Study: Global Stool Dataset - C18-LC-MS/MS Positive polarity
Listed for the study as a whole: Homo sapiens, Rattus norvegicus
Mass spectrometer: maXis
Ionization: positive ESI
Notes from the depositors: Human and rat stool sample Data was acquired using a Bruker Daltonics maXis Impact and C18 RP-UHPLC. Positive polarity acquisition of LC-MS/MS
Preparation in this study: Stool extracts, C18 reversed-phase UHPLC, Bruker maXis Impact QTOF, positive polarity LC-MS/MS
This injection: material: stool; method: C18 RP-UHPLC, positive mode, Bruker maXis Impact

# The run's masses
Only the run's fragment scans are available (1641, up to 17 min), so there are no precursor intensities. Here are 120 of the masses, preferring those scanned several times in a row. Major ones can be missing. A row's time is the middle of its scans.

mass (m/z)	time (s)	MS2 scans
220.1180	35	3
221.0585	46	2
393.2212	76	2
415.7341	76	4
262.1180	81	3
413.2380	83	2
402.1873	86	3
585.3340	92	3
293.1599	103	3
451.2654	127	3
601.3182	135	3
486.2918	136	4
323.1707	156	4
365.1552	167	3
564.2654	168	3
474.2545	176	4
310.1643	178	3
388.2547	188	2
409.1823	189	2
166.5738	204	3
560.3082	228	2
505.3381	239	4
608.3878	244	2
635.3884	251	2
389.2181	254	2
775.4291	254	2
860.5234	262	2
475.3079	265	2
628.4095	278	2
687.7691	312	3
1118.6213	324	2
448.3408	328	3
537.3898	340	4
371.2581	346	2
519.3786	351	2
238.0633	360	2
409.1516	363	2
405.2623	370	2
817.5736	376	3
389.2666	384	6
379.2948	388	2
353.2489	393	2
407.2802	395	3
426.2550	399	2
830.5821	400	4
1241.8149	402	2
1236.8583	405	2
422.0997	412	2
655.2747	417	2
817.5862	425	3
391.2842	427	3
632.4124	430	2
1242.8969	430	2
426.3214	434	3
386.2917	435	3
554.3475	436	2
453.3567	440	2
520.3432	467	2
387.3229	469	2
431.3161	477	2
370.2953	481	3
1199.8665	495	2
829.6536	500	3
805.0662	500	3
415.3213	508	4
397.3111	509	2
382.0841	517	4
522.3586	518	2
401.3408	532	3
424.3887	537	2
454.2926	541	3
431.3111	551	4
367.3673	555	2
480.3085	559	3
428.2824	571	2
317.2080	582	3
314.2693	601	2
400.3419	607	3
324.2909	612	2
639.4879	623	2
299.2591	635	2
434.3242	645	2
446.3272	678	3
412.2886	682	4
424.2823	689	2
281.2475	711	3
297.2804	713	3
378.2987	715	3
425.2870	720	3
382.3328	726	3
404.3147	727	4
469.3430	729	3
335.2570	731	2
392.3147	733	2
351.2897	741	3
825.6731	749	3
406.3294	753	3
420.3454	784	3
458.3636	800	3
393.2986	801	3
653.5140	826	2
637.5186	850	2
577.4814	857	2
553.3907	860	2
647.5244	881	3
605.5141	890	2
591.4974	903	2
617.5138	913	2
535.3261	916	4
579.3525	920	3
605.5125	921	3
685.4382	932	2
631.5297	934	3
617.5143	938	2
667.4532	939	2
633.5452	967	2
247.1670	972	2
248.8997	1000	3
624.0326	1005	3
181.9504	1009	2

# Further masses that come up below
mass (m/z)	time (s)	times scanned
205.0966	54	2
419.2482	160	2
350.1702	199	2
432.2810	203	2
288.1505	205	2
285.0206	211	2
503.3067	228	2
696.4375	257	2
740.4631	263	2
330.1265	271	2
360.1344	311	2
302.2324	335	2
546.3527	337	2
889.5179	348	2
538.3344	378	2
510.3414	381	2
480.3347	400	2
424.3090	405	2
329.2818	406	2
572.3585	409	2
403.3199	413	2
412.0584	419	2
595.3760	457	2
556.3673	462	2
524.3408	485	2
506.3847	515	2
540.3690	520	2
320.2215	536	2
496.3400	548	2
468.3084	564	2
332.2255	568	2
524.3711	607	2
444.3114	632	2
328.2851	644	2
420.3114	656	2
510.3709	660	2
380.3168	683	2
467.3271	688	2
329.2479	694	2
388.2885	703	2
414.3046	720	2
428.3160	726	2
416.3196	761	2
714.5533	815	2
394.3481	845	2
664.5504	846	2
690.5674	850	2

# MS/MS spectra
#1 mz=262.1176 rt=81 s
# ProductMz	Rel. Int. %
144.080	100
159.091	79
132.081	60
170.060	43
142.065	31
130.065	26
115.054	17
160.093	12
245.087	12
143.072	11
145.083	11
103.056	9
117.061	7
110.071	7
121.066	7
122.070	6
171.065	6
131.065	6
[M+H]+ of C13H15N3O3. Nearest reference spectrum Trp-gly, NC(Cc1c[nH]c2ccccc12)C(=O)NCC(=O)O; the fit is partial, so an isomer is as likely.
Assigned peaks:
  115.054 C9H7+
  130.065 C9H8N+
  132.081 C9H10N+
  142.065 C10H8N+
  144.080 C10H10N+
  159.091 C10H11N2+
  170.060 C11H8NO+ (C2H8N2O2 lost)

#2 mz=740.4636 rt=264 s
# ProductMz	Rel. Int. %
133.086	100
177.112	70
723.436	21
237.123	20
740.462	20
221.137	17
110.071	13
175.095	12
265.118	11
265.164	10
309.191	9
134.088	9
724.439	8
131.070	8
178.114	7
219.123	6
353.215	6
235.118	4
[M+NH4]+ of C32H66O17; probably HO-PEG16-OH, OCCOCCOCCOCCOCCOCCOCCOCCOCCOCCOCCOCCOCCOCCOCCOCCO or a near isomer.
Assigned peaks:
  131.070 C6H11O3+
  133.086 C6H13O3+
  175.095 C8H15O4+
  177.112 C8H17O4+
  219.123 C10H19O5+
  221.137 C10H21O5+
  235.118 C10H19O6+
  265.164 C12H25O6+
  309.191 C14H29O7+
  353.215 C16H33O8+
  723.436 C32H67O17+ (NH3 lost)
  740.462 precursor
Candidates for C32H66O17 [M+NH4]+, with the chance of each:
  HO-PEG16-OH, OCCOCCOCCOCCOCCOCCOCCOCCOCCOCCOCCOCCOCCOCCOCCOCCO 47%
  CCOC(O)COCCOCCOCCOCCOCCOCCOCCOCCOCCOCCOCCOCCOCCOCCO 5%
  something else 48%

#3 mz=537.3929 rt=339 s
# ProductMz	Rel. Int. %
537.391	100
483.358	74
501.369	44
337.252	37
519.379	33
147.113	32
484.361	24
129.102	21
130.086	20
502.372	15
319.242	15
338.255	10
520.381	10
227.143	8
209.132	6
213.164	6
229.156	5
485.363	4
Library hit: Lys-CA; C30H52N2O6; [M+H]+; CC(CCC(=O)NC(CCCCN)C(=O)O)C1CCC2C3C(O)CC4CC(O)CCC4(C)C3CC(O)C12C. Stereochemistry is not determined.
Assigned peaks:
  129.102 C6H13N2O+
  130.086 C6H12NO2+ (*C(CCCCN)C(=O)O)
  147.113 C6H15N2O2+ (*NC(CCCCN)C(=O)O)
  209.132 C16H17+
  213.164 C16H21+
  227.143 C16H19O+
  483.358 C30H47N2O3+ (3 H2O lost)
  501.369 C30H49N2O4+ (2 H2O lost)
  519.379 C30H51N2O5+ (H2O lost)
  537.391 precursor

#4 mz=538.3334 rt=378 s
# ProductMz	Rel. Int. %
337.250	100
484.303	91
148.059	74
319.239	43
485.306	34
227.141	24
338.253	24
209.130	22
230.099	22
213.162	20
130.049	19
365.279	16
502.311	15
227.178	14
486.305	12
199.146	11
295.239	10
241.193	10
[M+H]+ of Glu-CA (C29H47NO8); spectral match. CC(CCC(=O)NC(CCC(=O)O)C(=O)O)C1CCC2C3C(O)CC4CC(O)CCC4(C)C3CC(O)C12C.
Assigned peaks:
  130.049 C5H8NO3+
  148.059 C5H10NO4+ (*NC(CCC(=O)O)C(=O)O)
  209.130 C16H17+
  213.162 C16H21+
  227.141 C16H19O+
  227.178 C17H23+
  241.193 C18H25+
  295.239 C22H31+
  484.303 C29H42NO5+ (3 H2O lost)

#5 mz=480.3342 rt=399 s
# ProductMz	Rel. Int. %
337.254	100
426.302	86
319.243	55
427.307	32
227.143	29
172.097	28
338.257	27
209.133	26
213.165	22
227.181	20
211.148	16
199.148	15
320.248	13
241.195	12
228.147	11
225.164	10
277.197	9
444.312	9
[M+H]+ of Ala-CA (C27H45NO6); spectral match. CC(NC(=O)CCC(C)C1CCC2C3C(O)CC4CC(O)CCC4(C)C3CC(O)C12C)C(=O)O Regioisomers cannot be ruled out by MS2.
Assigned peaks:
  172.097 C8H14NO3+ (*C(C)CCC(=O)NC(C)C(=O)O)
  199.148 C15H19+
  209.133 C16H17+
  211.148 C16H19+
  213.165 C16H21+
  225.164 C17H21+
  227.143 C16H19O+
  227.181 C17H23+
  241.195 C18H25+
  319.243 C24H31+
  337.254 C24H33O+
  426.302 C27H40NO3+ (3 H2O lost)
  444.312 C27H42NO4+ (2 H2O lost)

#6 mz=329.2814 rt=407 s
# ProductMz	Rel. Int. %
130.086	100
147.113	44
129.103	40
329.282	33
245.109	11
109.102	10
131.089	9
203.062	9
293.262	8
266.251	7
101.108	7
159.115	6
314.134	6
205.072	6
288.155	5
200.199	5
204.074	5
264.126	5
[M+H]+ of C18H36N2O3; probably Lys-C12:0, CCCCCCCCCCCC(=O)NC(CCCCN)C(=O)O or a near isomer.
Assigned peaks:
  101.108 C5H13N2+
  109.102 C8H13+
  129.103 C6H13N2O+
  130.086 C6H12NO2+
  147.113 C6H15N2O2+
  159.115 C12H15+
  200.199 C12H26NO+
  329.282 precursor
Candidates for C18H36N2O3 [M+H]+, with the chance of each:
  Lys-C12:0, CCCCCCCCCCCC(=O)NC(CCCCN)C(=O)O 49%
  something else 51%

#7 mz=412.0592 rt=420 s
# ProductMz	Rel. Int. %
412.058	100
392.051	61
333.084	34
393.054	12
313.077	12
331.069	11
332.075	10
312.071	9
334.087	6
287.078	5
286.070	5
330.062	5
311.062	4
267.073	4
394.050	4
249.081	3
Likely Carboxylic acid celecoxib, NS(=O)(=O)c1ccc(-n2nc(C(F)(F)F)cc2-c2ccc(C(=O)O)cc2)cc1 (C17H12F3N3O4S, [M+H]+).
Assigned peaks:
  287.078 C16H10F3N2+
  333.084 C17H12F3N2O2+ (*c1ccc(-n2nc(C(F)(F)F)cc2-c2ccc(C(=O)O)cc2)cc1)
  392.051 C17H12F2N3O4S+ (HF lost)
  412.058 precursor
Candidates for C17H12F3N3O4S [M+H]+, with the chance of each:
  Carboxylic acid celecoxib, NS(=O)(=O)c1ccc(-n2nc(C(F)(F)F)cc2-c2ccc(C(=O)O)cc2)cc1 82%
  something else 18%

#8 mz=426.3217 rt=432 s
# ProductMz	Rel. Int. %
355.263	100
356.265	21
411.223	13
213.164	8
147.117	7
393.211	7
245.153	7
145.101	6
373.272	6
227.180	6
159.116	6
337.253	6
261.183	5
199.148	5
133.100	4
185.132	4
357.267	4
C24H40O5, [M+NH4]+: cholic acid or an isomer (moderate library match). CC(CCC(=O)O)C1CCC2C3C(O)CC4CC(O)CCC4(C)C3CC(O)C12C.
Assigned peaks:
  133.100 C10H13+
  145.101 C11H13+
  147.117 C11H15+
  159.116 C12H15+
  185.132 C14H17+
  199.148 C15H19+
  213.164 C16H21+
  227.180 C17H23+
  337.253 C24H33O+
  355.263 C24H35O2+
  373.272 C24H37O3+ (2 H2O + NH3 lost)

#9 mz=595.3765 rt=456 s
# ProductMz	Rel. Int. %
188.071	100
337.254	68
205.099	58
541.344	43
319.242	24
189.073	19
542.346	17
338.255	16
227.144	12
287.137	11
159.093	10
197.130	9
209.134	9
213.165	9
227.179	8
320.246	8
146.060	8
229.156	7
Neutral formula C35H50N2O6 ([M+H]+); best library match Trp-CA, SMILES CC(CCC(=O)NC(Cc1c[nH]c2ccccc12)C(=O)O)C1CCC2C3C(O)CC4CC(O)CCC4(C)C3CC(O)C12C. A positional isomer or stereoisomer could give the same spectrum.
Assigned peaks:
  146.060 C9H8NO+
  188.071 C11H10NO2+ (*C(Cc1c[nH]c2ccccc12)C(=O)O)
  205.099 C11H13N2O2+ (*NC(Cc1c[nH]c2ccccc12)C(=O)O)
  209.134 C16H17+
  227.144 C16H19O+
  227.179 C17H23+
  229.156 C11H21N2O3+
  287.137 C16H19N2O3+ (*C(C)CCC(=O)NC(Cc1c[nH]c2ccccc12)C(=O)O)
  319.242 C24H31+
  337.254 C24H33O+
  541.344 C35H45N2O3+ (3 H2O lost)

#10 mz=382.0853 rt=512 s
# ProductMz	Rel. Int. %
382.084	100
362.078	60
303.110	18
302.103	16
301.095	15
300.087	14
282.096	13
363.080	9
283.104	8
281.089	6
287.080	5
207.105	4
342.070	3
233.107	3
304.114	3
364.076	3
C17H14F3N3O2S, seen as [M+H]+. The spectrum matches celecoxib, Cc1ccc(-c2cc(C(F)(F)F)nn2-c2ccc(S(N)(=O)=O)cc2)cc1 (MSI level 2).
Assigned peaks:
  301.095 C17H12F3N2+ (*c1ccc(-n2nc(C(F)(F)F)cc2-c2ccc(C)cc2)cc1)
  303.110 C17H14F3N2+ (*c1ccc(-n2nc(C(F)(F)F)cc2-c2ccc(C)cc2)cc1)
  362.078 C17H14F2N3O2S+ (HF lost)
  382.084 precursor

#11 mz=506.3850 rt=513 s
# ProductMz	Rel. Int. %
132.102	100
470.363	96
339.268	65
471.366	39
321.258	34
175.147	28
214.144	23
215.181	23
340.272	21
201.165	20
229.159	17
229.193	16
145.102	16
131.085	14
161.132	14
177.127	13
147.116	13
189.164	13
[M+H]+ of C30H51NO5; probably leucinodeoxycholic acid, CC(C)CC(NC(=O)CCC(C)C1CCC2C3CCC4CC(O)CCC4(C)C3CC(O)C12C)C(=O)O or a near isomer.
Assigned peaks:
  131.085 C10H11+
  132.102 C6H14NO2+
  145.102 C11H13+
  147.116 C11H15+
  161.132 C12H17+
  175.147 C13H19+
  177.127 C12H17O+
  189.164 C14H21+
  201.165 C15H21+
  214.144 C11H20NO3+
  215.181 C16H23+
  229.159 C16H21O+
  229.193 C17H25+
  470.363 C30H48NO3+ (2 H2O lost)

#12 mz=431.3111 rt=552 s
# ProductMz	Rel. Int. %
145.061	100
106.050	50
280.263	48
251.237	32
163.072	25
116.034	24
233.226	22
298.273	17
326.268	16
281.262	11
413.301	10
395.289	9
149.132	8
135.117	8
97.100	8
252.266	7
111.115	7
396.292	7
[M+H]+ of C22H42N2O6; a weak lead is N-3-hydroxy-13-methyl-hexadecanoyl glycyl-serine, CC(C)CCCCCCCCCCCC(O)CC(=O)NCC(=O)NC(CO)C(=O)O or something close to it.
Assigned peaks:
  97.100 C7H13+
  106.050 C3H8NO3+
  116.034 C4H6NO3+
  135.117 C10H15+
  145.061 C5H9N2O3+
  149.132 C11H17+
  163.072 C5H11N2O4+
  233.226 C17H29+
  251.237 C17H31O+
  280.263 C18H34NO+
  298.273 C18H36NO2+
  326.268 C19H36NO3+
  395.289 C22H39N2O4+ (2 H2O lost)
  413.301 C22H41N2O5+ (H2O lost)

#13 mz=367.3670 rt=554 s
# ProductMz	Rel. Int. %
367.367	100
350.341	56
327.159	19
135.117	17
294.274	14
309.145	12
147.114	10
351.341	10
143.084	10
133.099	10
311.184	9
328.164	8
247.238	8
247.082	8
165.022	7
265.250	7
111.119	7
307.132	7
Likely the lipid FA 19:1 amide of putrescine (C23H46N2O, [M+H]+).

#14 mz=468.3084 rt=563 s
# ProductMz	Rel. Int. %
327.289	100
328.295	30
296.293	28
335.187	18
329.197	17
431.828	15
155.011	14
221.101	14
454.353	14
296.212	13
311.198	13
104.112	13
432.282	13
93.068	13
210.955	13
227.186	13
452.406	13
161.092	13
Fragments are those of a lysophosphatidylethanolamine. Mass fits LPE 17:0, C22H46NO7P, as [M+H]+.
Assigned peaks:
  296.293 C19H38NO+
  311.198 C14H32O5P+
  327.289 C20H39O3+

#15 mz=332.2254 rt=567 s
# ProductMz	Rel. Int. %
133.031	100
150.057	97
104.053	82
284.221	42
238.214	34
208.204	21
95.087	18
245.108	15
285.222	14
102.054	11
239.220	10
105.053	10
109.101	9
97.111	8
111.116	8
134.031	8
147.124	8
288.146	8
Level 3: C17H33NO3S | [M+H]+ | Met-C12:0 or isomer | CCCCCCCCCCCC(=O)NC(CCSC)C(=O)O Chain isomers are possible.
Assigned peaks:
  102.054 C4H8NO2+
  104.053 C4H10NS+
  109.101 C8H13+
  133.031 C5H9O2S+
  150.057 C5H12NO2S+
  238.214 C15H28NO+ (C2H6O2S lost)
  284.221 C16H30NO3+ (CH4S lost)

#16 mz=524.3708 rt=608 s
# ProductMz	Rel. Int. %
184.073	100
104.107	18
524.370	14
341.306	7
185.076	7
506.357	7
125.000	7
LPC 18:0, C26H54NO7P, [M+H]+; lysophosphatidylcholine by its class-specific fragments.
Assigned peaks:
  104.107 C5H14NO+
  125.000 C2H6O4P+
  184.073 C5H15NO4P+
  341.306 C21H41O3+
  506.357 C26H53NO6P+ (H2O lost)
  524.370 precursor

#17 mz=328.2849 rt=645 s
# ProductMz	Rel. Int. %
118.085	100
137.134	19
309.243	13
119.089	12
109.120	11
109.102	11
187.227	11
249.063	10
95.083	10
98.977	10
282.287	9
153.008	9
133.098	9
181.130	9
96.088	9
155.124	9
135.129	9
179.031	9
[M+H]+ of C19H37NO3; a weak lead is Val-C14:0, CCCCCCCCCCCCCC(=O)NC(C(=O)O)C(C)C or something close to it.
Assigned peaks:
  109.102 C8H13+
  118.085 C5H12NO2+
Candidates for C19H37NO3 [M+H]+, with the chance of each:
  Val-C14:0, CCCCCCCCCCCCCC(=O)NC(C(=O)O)C(C)C 45%
  something else 55%

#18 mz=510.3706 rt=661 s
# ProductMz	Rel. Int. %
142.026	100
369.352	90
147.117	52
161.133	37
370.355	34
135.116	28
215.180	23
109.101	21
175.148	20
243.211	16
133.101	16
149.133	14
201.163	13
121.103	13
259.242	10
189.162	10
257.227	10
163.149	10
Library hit: CC(C)CCCC(C)C1CCC2C3CC=C4CC(OP(=O)(O)OCCN)CCC4(C)C3CCC12C; C29H52NO4P; [M+H]+. A positional isomer or stereoisomer could give the same spectrum.
Assigned peaks:
  109.101 C8H13+
  133.101 C10H13+
  135.116 C10H15+
  142.026 C2H9NO4P+
  147.117 C11H15+
  149.133 C11H17+
  161.133 C12H17+
  163.149 C12H19+
  175.148 C13H19+
  189.162 C14H21+
  201.163 C15H21+
  215.180 C16H23+
  243.211 C18H27+
  257.227 C19H29+
  259.242 C19H31+
  369.352 C27H45+ (*C1CCC2(C)C(=CCC3C2CCC2(C)C(C(C)CCCC(C)C)CCC32)C1)

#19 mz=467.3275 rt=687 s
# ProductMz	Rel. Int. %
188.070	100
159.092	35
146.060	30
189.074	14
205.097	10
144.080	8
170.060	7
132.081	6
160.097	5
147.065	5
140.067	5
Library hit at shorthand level: FA 18:2 amide of tryptophan | C29H42N2O3 | [M+H]+. The chain is known only by its carbons and double bonds.
Assigned peaks:
  132.081 C9H10N+
  144.080 C10H10N+
  146.060 C9H8NO+
  159.092 C10H11N2+
  170.060 C11H8NO+
  188.070 C11H10NO2+
  205.097 C11H13N2O2+

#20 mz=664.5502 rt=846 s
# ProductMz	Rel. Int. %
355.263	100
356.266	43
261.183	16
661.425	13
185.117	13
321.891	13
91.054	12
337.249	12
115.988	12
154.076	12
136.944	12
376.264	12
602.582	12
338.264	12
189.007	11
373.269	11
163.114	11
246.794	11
[M+NH4]+ of C40H70O6; probably CCCCCCCCCCCCCCCC(=O)OC1CCC2(C)C(C1)CC(O)C1C2CC(O)C2(C)C(C(C)CCC(=O)O)CCC12 or a near isomer.

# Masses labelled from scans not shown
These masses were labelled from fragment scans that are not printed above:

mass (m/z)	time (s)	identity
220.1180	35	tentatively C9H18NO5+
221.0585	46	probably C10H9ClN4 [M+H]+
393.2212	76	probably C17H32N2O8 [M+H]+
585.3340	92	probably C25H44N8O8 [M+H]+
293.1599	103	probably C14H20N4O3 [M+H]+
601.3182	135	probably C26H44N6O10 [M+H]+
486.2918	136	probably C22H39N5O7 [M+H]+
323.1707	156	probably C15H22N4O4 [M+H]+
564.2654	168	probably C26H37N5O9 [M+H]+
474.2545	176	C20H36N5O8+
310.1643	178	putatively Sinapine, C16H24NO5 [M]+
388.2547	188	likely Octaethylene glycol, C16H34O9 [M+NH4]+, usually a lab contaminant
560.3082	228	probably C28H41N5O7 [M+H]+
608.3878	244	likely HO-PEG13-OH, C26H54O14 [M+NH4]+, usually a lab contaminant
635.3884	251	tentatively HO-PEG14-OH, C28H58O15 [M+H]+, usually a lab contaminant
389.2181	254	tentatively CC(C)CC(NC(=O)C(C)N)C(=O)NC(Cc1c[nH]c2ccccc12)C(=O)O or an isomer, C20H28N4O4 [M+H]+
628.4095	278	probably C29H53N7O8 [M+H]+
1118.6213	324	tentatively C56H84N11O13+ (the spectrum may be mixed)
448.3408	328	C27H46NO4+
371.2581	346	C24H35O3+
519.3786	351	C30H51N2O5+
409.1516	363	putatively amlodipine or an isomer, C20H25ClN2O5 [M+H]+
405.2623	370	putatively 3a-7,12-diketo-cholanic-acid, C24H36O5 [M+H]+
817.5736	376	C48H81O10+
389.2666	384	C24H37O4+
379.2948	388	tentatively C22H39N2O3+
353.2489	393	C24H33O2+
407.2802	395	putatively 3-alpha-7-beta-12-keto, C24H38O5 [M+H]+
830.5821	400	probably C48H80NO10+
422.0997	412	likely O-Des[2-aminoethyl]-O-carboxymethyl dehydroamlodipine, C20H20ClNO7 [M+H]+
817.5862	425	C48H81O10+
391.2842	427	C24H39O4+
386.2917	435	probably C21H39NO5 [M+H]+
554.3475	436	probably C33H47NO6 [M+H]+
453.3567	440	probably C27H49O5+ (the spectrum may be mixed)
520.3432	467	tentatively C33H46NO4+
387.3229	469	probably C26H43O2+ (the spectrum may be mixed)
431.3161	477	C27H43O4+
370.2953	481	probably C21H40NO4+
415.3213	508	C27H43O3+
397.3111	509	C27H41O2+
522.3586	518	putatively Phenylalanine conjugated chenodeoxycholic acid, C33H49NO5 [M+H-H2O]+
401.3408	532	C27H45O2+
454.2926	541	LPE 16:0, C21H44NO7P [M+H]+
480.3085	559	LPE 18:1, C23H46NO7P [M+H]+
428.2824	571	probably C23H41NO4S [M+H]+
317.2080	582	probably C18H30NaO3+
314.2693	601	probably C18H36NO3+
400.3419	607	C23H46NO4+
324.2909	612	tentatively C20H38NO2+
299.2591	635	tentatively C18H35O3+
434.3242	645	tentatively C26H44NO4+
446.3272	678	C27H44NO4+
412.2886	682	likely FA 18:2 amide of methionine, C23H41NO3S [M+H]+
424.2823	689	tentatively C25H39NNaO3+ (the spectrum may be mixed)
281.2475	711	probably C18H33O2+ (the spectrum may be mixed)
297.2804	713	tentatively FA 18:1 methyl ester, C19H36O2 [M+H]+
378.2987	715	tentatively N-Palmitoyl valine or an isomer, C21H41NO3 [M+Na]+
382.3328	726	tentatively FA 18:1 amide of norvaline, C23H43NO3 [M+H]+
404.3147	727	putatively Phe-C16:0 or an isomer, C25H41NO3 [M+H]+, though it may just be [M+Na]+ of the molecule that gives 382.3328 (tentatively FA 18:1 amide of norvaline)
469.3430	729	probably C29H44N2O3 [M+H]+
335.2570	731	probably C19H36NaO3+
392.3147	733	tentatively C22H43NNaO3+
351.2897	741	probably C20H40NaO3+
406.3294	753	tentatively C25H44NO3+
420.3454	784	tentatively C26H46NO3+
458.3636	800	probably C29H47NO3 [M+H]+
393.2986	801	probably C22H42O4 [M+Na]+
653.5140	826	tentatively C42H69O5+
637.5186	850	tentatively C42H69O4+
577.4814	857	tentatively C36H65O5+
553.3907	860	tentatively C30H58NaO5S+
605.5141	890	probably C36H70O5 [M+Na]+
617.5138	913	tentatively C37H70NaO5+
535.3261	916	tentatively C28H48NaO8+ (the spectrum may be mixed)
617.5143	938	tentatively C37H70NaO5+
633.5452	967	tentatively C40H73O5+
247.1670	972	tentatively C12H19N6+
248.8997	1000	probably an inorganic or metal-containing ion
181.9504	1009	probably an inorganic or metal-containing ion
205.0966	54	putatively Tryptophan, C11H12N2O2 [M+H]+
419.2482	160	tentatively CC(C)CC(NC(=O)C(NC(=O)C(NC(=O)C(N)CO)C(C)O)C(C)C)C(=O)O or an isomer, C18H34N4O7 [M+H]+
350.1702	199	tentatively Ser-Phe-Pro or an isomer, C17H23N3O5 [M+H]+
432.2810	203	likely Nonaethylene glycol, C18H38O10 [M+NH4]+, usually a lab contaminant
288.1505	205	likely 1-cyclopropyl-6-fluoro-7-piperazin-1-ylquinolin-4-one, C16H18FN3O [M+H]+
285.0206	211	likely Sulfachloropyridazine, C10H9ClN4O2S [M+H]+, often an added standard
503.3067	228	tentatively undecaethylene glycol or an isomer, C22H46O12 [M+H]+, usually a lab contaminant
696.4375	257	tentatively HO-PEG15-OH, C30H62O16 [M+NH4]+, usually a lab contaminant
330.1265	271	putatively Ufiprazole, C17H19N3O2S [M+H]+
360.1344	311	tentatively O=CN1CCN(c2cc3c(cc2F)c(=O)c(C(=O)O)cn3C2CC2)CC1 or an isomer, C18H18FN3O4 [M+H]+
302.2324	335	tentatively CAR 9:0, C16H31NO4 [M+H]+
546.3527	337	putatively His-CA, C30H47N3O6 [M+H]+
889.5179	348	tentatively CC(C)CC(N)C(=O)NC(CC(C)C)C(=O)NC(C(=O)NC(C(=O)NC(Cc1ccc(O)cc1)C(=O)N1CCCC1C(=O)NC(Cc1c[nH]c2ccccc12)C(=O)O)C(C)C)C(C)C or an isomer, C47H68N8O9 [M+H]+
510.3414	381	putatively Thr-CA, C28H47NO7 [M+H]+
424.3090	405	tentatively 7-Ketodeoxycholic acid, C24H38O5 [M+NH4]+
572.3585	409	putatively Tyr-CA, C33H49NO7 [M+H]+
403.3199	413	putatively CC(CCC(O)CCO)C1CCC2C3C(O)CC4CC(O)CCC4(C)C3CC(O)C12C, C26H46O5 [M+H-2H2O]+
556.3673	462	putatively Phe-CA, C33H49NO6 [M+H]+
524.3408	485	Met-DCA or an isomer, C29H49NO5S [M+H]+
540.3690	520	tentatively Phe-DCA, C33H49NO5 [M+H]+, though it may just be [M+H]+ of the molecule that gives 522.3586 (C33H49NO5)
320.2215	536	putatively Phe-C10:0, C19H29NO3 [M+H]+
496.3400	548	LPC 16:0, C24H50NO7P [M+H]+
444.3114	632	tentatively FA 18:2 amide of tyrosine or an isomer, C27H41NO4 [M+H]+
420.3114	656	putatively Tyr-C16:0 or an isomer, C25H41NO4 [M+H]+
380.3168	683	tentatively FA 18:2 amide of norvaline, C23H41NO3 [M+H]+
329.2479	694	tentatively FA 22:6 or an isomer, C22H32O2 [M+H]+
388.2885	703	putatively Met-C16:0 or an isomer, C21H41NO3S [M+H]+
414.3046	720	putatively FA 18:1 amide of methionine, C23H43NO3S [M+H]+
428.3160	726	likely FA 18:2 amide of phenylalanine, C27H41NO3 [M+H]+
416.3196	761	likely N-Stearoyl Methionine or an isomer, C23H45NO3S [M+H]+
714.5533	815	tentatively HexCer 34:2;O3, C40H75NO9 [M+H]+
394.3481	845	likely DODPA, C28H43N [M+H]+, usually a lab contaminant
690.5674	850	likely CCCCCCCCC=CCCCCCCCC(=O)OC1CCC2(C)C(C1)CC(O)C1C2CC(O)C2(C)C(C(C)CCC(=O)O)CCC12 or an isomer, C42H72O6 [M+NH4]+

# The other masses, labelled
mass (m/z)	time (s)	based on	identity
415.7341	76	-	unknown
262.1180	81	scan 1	tentatively Trp-gly or an isomer, C13H15N3O3 [M+H]+
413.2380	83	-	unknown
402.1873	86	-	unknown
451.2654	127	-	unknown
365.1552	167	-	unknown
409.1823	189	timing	probably [M+K]+ of the molecule that gives 388.2547 (likely Octaethylene glycol), usually a lab contaminant
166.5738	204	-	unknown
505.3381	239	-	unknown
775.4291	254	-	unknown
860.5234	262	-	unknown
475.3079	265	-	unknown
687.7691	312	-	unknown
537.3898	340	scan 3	putatively Lys-CA, C30H52N2O6 [M+H]+
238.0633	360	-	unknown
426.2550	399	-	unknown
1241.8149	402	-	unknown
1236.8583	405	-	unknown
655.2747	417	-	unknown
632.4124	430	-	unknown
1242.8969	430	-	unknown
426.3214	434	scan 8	tentatively cholic acid or an isomer, C24H40O5 [M+NH4]+
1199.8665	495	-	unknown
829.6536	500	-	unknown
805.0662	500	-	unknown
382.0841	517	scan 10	putatively celecoxib, C17H14F3N3O2S [M+H]+
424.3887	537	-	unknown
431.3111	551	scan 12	tentatively N-3-hydroxy-13-methyl-hexadecanoyl glycyl-serine or an isomer, C22H42N2O6 [M+H]+
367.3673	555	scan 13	likely FA 19:1 amide of putrescine, C23H46N2O [M+H]+
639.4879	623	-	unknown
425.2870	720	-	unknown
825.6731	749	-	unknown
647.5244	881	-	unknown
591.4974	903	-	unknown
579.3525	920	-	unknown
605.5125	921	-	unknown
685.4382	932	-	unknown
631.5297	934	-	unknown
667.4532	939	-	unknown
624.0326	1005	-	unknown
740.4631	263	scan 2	likely HO-PEG16-OH or an isomer, C32H66O17 [M+NH4]+, usually a lab contaminant
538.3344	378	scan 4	putatively Glu-CA, C29H47NO8 [M+H]+
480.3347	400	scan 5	putatively Ala-CA, C27H45NO6 [M+H]+
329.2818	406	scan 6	likely Lys-C12:0 or an isomer, C18H36N2O3 [M+H]+
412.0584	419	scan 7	likely Carboxylic acid celecoxib, C17H12F3N3O4S [M+H]+
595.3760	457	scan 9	putatively Trp-CA, C35H50N2O6 [M+H]+
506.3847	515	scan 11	likely leucinodeoxycholic acid or an isomer, C30H51NO5 [M+H]+
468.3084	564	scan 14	LPE 17:0, C22H46NO7P [M+H]+
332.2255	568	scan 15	tentatively Met-C12:0 or an isomer, C17H33NO3S [M+H]+
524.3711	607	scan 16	LPC 18:0, C26H54NO7P [M+H]+
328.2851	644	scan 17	tentatively Val-C14:0 or an isomer, C19H37NO3 [M+H]+
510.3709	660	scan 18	putatively CC(C)CCCC(C)C1CCC2C3CC=C4CC(OP(=O)(O)OCCN)CCC4(C)C3CCC12C, C29H52NO4P [M+H]+
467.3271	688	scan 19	putatively FA 18:2 amide of tryptophan, C29H42N2O3 [M+H]+
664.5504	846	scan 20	likely CCCCCCCCCCCCCCCC(=O)OC1CCC2(C)C(C1)CC(O)C1C2CC(O)C2(C)C(C(C)CCC(=O)O)CCC12 or an isomer, C40H70O6 [M+NH4]+

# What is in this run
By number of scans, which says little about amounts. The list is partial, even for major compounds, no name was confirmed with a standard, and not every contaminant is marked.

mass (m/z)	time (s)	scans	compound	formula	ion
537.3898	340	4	putatively Lys-CA	C30H52N2O6	[M+H]+
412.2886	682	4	likely FA 18:2 amide of methionine	C23H41NO3S	[M+H]+
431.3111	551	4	tentatively N-3-hydroxy-13-methyl-hexadecanoyl glycyl-serine or an isomer	C22H42N2O6	[M+H]+
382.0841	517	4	putatively celecoxib	C17H14F3N3O2S	[M+H]+
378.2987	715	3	tentatively N-Palmitoyl valine or an isomer	C21H41NO3	[M+Na]+
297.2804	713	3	tentatively FA 18:1 methyl ester	C19H36O2	[M+H]+
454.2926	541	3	LPE 16:0	C21H44NO7P	[M+H]+
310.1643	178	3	putatively Sinapine	C16H24NO5	[M]+
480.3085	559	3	LPE 18:1	C23H46NO7P	[M+H]+
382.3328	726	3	tentatively FA 18:1 amide of norvaline	C23H43NO3	[M+H]+
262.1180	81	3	tentatively Trp-gly or an isomer	C13H15N3O3	[M+H]+
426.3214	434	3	tentatively cholic acid or an isomer	C24H40O5	[M+NH4]+
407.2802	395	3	putatively 3-alpha-7-beta-12-keto	C24H38O5	[M+H]+
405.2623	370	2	putatively 3a-7,12-diketo-cholanic-acid	C24H36O5	[M+H]+
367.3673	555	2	likely FA 19:1 amide of putrescine	C23H46N2O	[M+H]+
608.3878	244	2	likely HO-PEG13-OH, usually a lab contaminant	C26H54O14	[M+NH4]+
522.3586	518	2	putatively Phenylalanine conjugated chenodeoxycholic acid	C33H49NO5	[M+H-H2O]+
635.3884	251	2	tentatively HO-PEG14-OH, usually a lab contaminant	C28H58O15	[M+H]+
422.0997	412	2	likely O-Des[2-aminoethyl]-O-carboxymethyl dehydroamlodipine	C20H20ClNO7	[M+H]+
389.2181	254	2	tentatively CC(C)CC(NC(=O)C(C)N)C(=O)NC(Cc1c[nH]c2ccccc12)C(=O)O or an isomer	C20H28N4O4	[M+H]+
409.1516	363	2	putatively amlodipine or an isomer	C20H25ClN2O5	[M+H]+
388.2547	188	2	likely Octaethylene glycol, usually a lab contaminant	C16H34O9	[M+NH4]+
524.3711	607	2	LPC 18:0	C26H54NO7P	[M+H]+
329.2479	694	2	tentatively FA 22:6 or an isomer	C22H32O2	[M+H]+
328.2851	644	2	tentatively Val-C14:0 or an isomer	C19H37NO3	[M+H]+
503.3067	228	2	tentatively undecaethylene glycol or an isomer, usually a lab contaminant	C22H46O12	[M+H]+
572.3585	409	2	putatively Tyr-CA	C33H49NO7	[M+H]+
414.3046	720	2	putatively FA 18:1 amide of methionine	C23H43NO3S	[M+H]+
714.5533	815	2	tentatively HexCer 34:2;O3	C40H75NO9	[M+H]+
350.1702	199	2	tentatively Ser-Phe-Pro or an isomer	C17H23N3O5	[M+H]+
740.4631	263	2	likely HO-PEG16-OH or an isomer, usually a lab contaminant	C32H66O17	[M+NH4]+
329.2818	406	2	likely Lys-C12:0 or an isomer	C18H36N2O3	[M+H]+
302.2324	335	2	tentatively CAR 9:0	C16H31NO4	[M+H]+
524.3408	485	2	Met-DCA or an isomer	C29H49NO5S	[M+H]+
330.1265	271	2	putatively Ufiprazole	C17H19N3O2S	[M+H]+
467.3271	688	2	putatively FA 18:2 amide of tryptophan	C29H42N2O3	[M+H]+
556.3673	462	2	putatively Phe-CA	C33H49NO6	[M+H]+
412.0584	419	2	likely Carboxylic acid celecoxib	C17H12F3N3O4S	[M+H]+
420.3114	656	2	putatively Tyr-C16:0 or an isomer	C25H41NO4	[M+H]+
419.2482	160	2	tentatively CC(C)CC(NC(=O)C(NC(=O)C(NC(=O)C(N)CO)C(C)O)C(C)C)C(=O)O or an isomer	C18H34N4O7	[M+H]+
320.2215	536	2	putatively Phe-C10:0	C19H29NO3	[M+H]+
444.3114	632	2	tentatively FA 18:2 amide of tyrosine or an isomer	C27H41NO4	[M+H]+
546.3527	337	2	putatively His-CA	C30H47N3O6	[M+H]+
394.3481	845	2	likely DODPA, usually a lab contaminant	C28H43N	[M+H]+
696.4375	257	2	tentatively HO-PEG15-OH, usually a lab contaminant	C30H62O16	[M+NH4]+
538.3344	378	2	putatively Glu-CA	C29H47NO8	[M+H]+
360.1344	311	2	tentatively O=CN1CCN(c2cc3c(cc2F)c(=O)c(C(=O)O)cn3C2CC2)CC1 or an isomer	C18H18FN3O4	[M+H]+
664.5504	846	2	likely CCCCCCCCCCCCCCCC(=O)OC1CCC2(C)C(C1)CC(O)C1C2CC(O)C2(C)C(C(C)CCC(=O)O)CCC12 or an isomer	C40H70O6	[M+NH4]+
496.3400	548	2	LPC 16:0	C24H50NO7P	[M+H]+
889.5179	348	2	tentatively CC(C)CC(N)C(=O)NC(CC(C)C)C(=O)NC(C(=O)NC(C(=O)NC(Cc1ccc(O)cc1)C(=O)N1CCCC1C(=O)NC(Cc1c[nH]c2ccccc12)C(=O)O)C(C)C)C(C)C or an isomer	C47H68N8O9	[M+H]+
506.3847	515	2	likely leucinodeoxycholic acid or an isomer	C30H51NO5	[M+H]+
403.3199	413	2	putatively CC(CCC(O)CCO)C1CCC2C3C(O)CC4CC(O)CCC4(C)C3CC(O)C12C	C26H46O5	[M+H-2H2O]+
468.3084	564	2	LPE 17:0	C22H46NO7P	[M+H]+
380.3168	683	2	tentatively FA 18:2 amide of norvaline	C23H41NO3	[M+H]+
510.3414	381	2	putatively Thr-CA	C28H47NO7	[M+H]+
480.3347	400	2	putatively Ala-CA	C27H45NO6	[M+H]+
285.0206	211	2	likely Sulfachloropyridazine, often an added standard	C10H9ClN4O2S	[M+H]+
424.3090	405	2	tentatively 7-Ketodeoxycholic acid	C24H38O5	[M+NH4]+
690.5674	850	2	likely CCCCCCCCC=CCCCCCCCC(=O)OC1CCC2(C)C(C1)CC(O)C1C2CC(O)C2(C)C(C(C)CCC(=O)O)CCC12 or an isomer	C42H72O6	[M+NH4]+
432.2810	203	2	likely Nonaethylene glycol, usually a lab contaminant	C18H38O10	[M+NH4]+
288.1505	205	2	likely 1-cyclopropyl-6-fluoro-7-piperazin-1-ylquinolin-4-one	C16H18FN3O	[M+H]+
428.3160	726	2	likely FA 18:2 amide of phenylalanine	C27H41NO3	[M+H]+
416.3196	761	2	likely N-Stearoyl Methionine or an isomer	C23H45NO3S	[M+H]+
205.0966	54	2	putatively Tryptophan	C11H12N2O2	[M+H]+
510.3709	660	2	putatively CC(C)CCCC(C)C1CCC2C3CC=C4CC(OP(=O)(O)OCCN)CCC4(C)C3CCC12C	C29H52NO4P	[M+H]+
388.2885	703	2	putatively Met-C16:0 or an isomer	C21H41NO3S	[M+H]+
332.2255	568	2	tentatively Met-C12:0 or an isomer	C17H33NO3S	[M+H]+
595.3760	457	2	putatively Trp-CA	C35H50N2O6	[M+H]+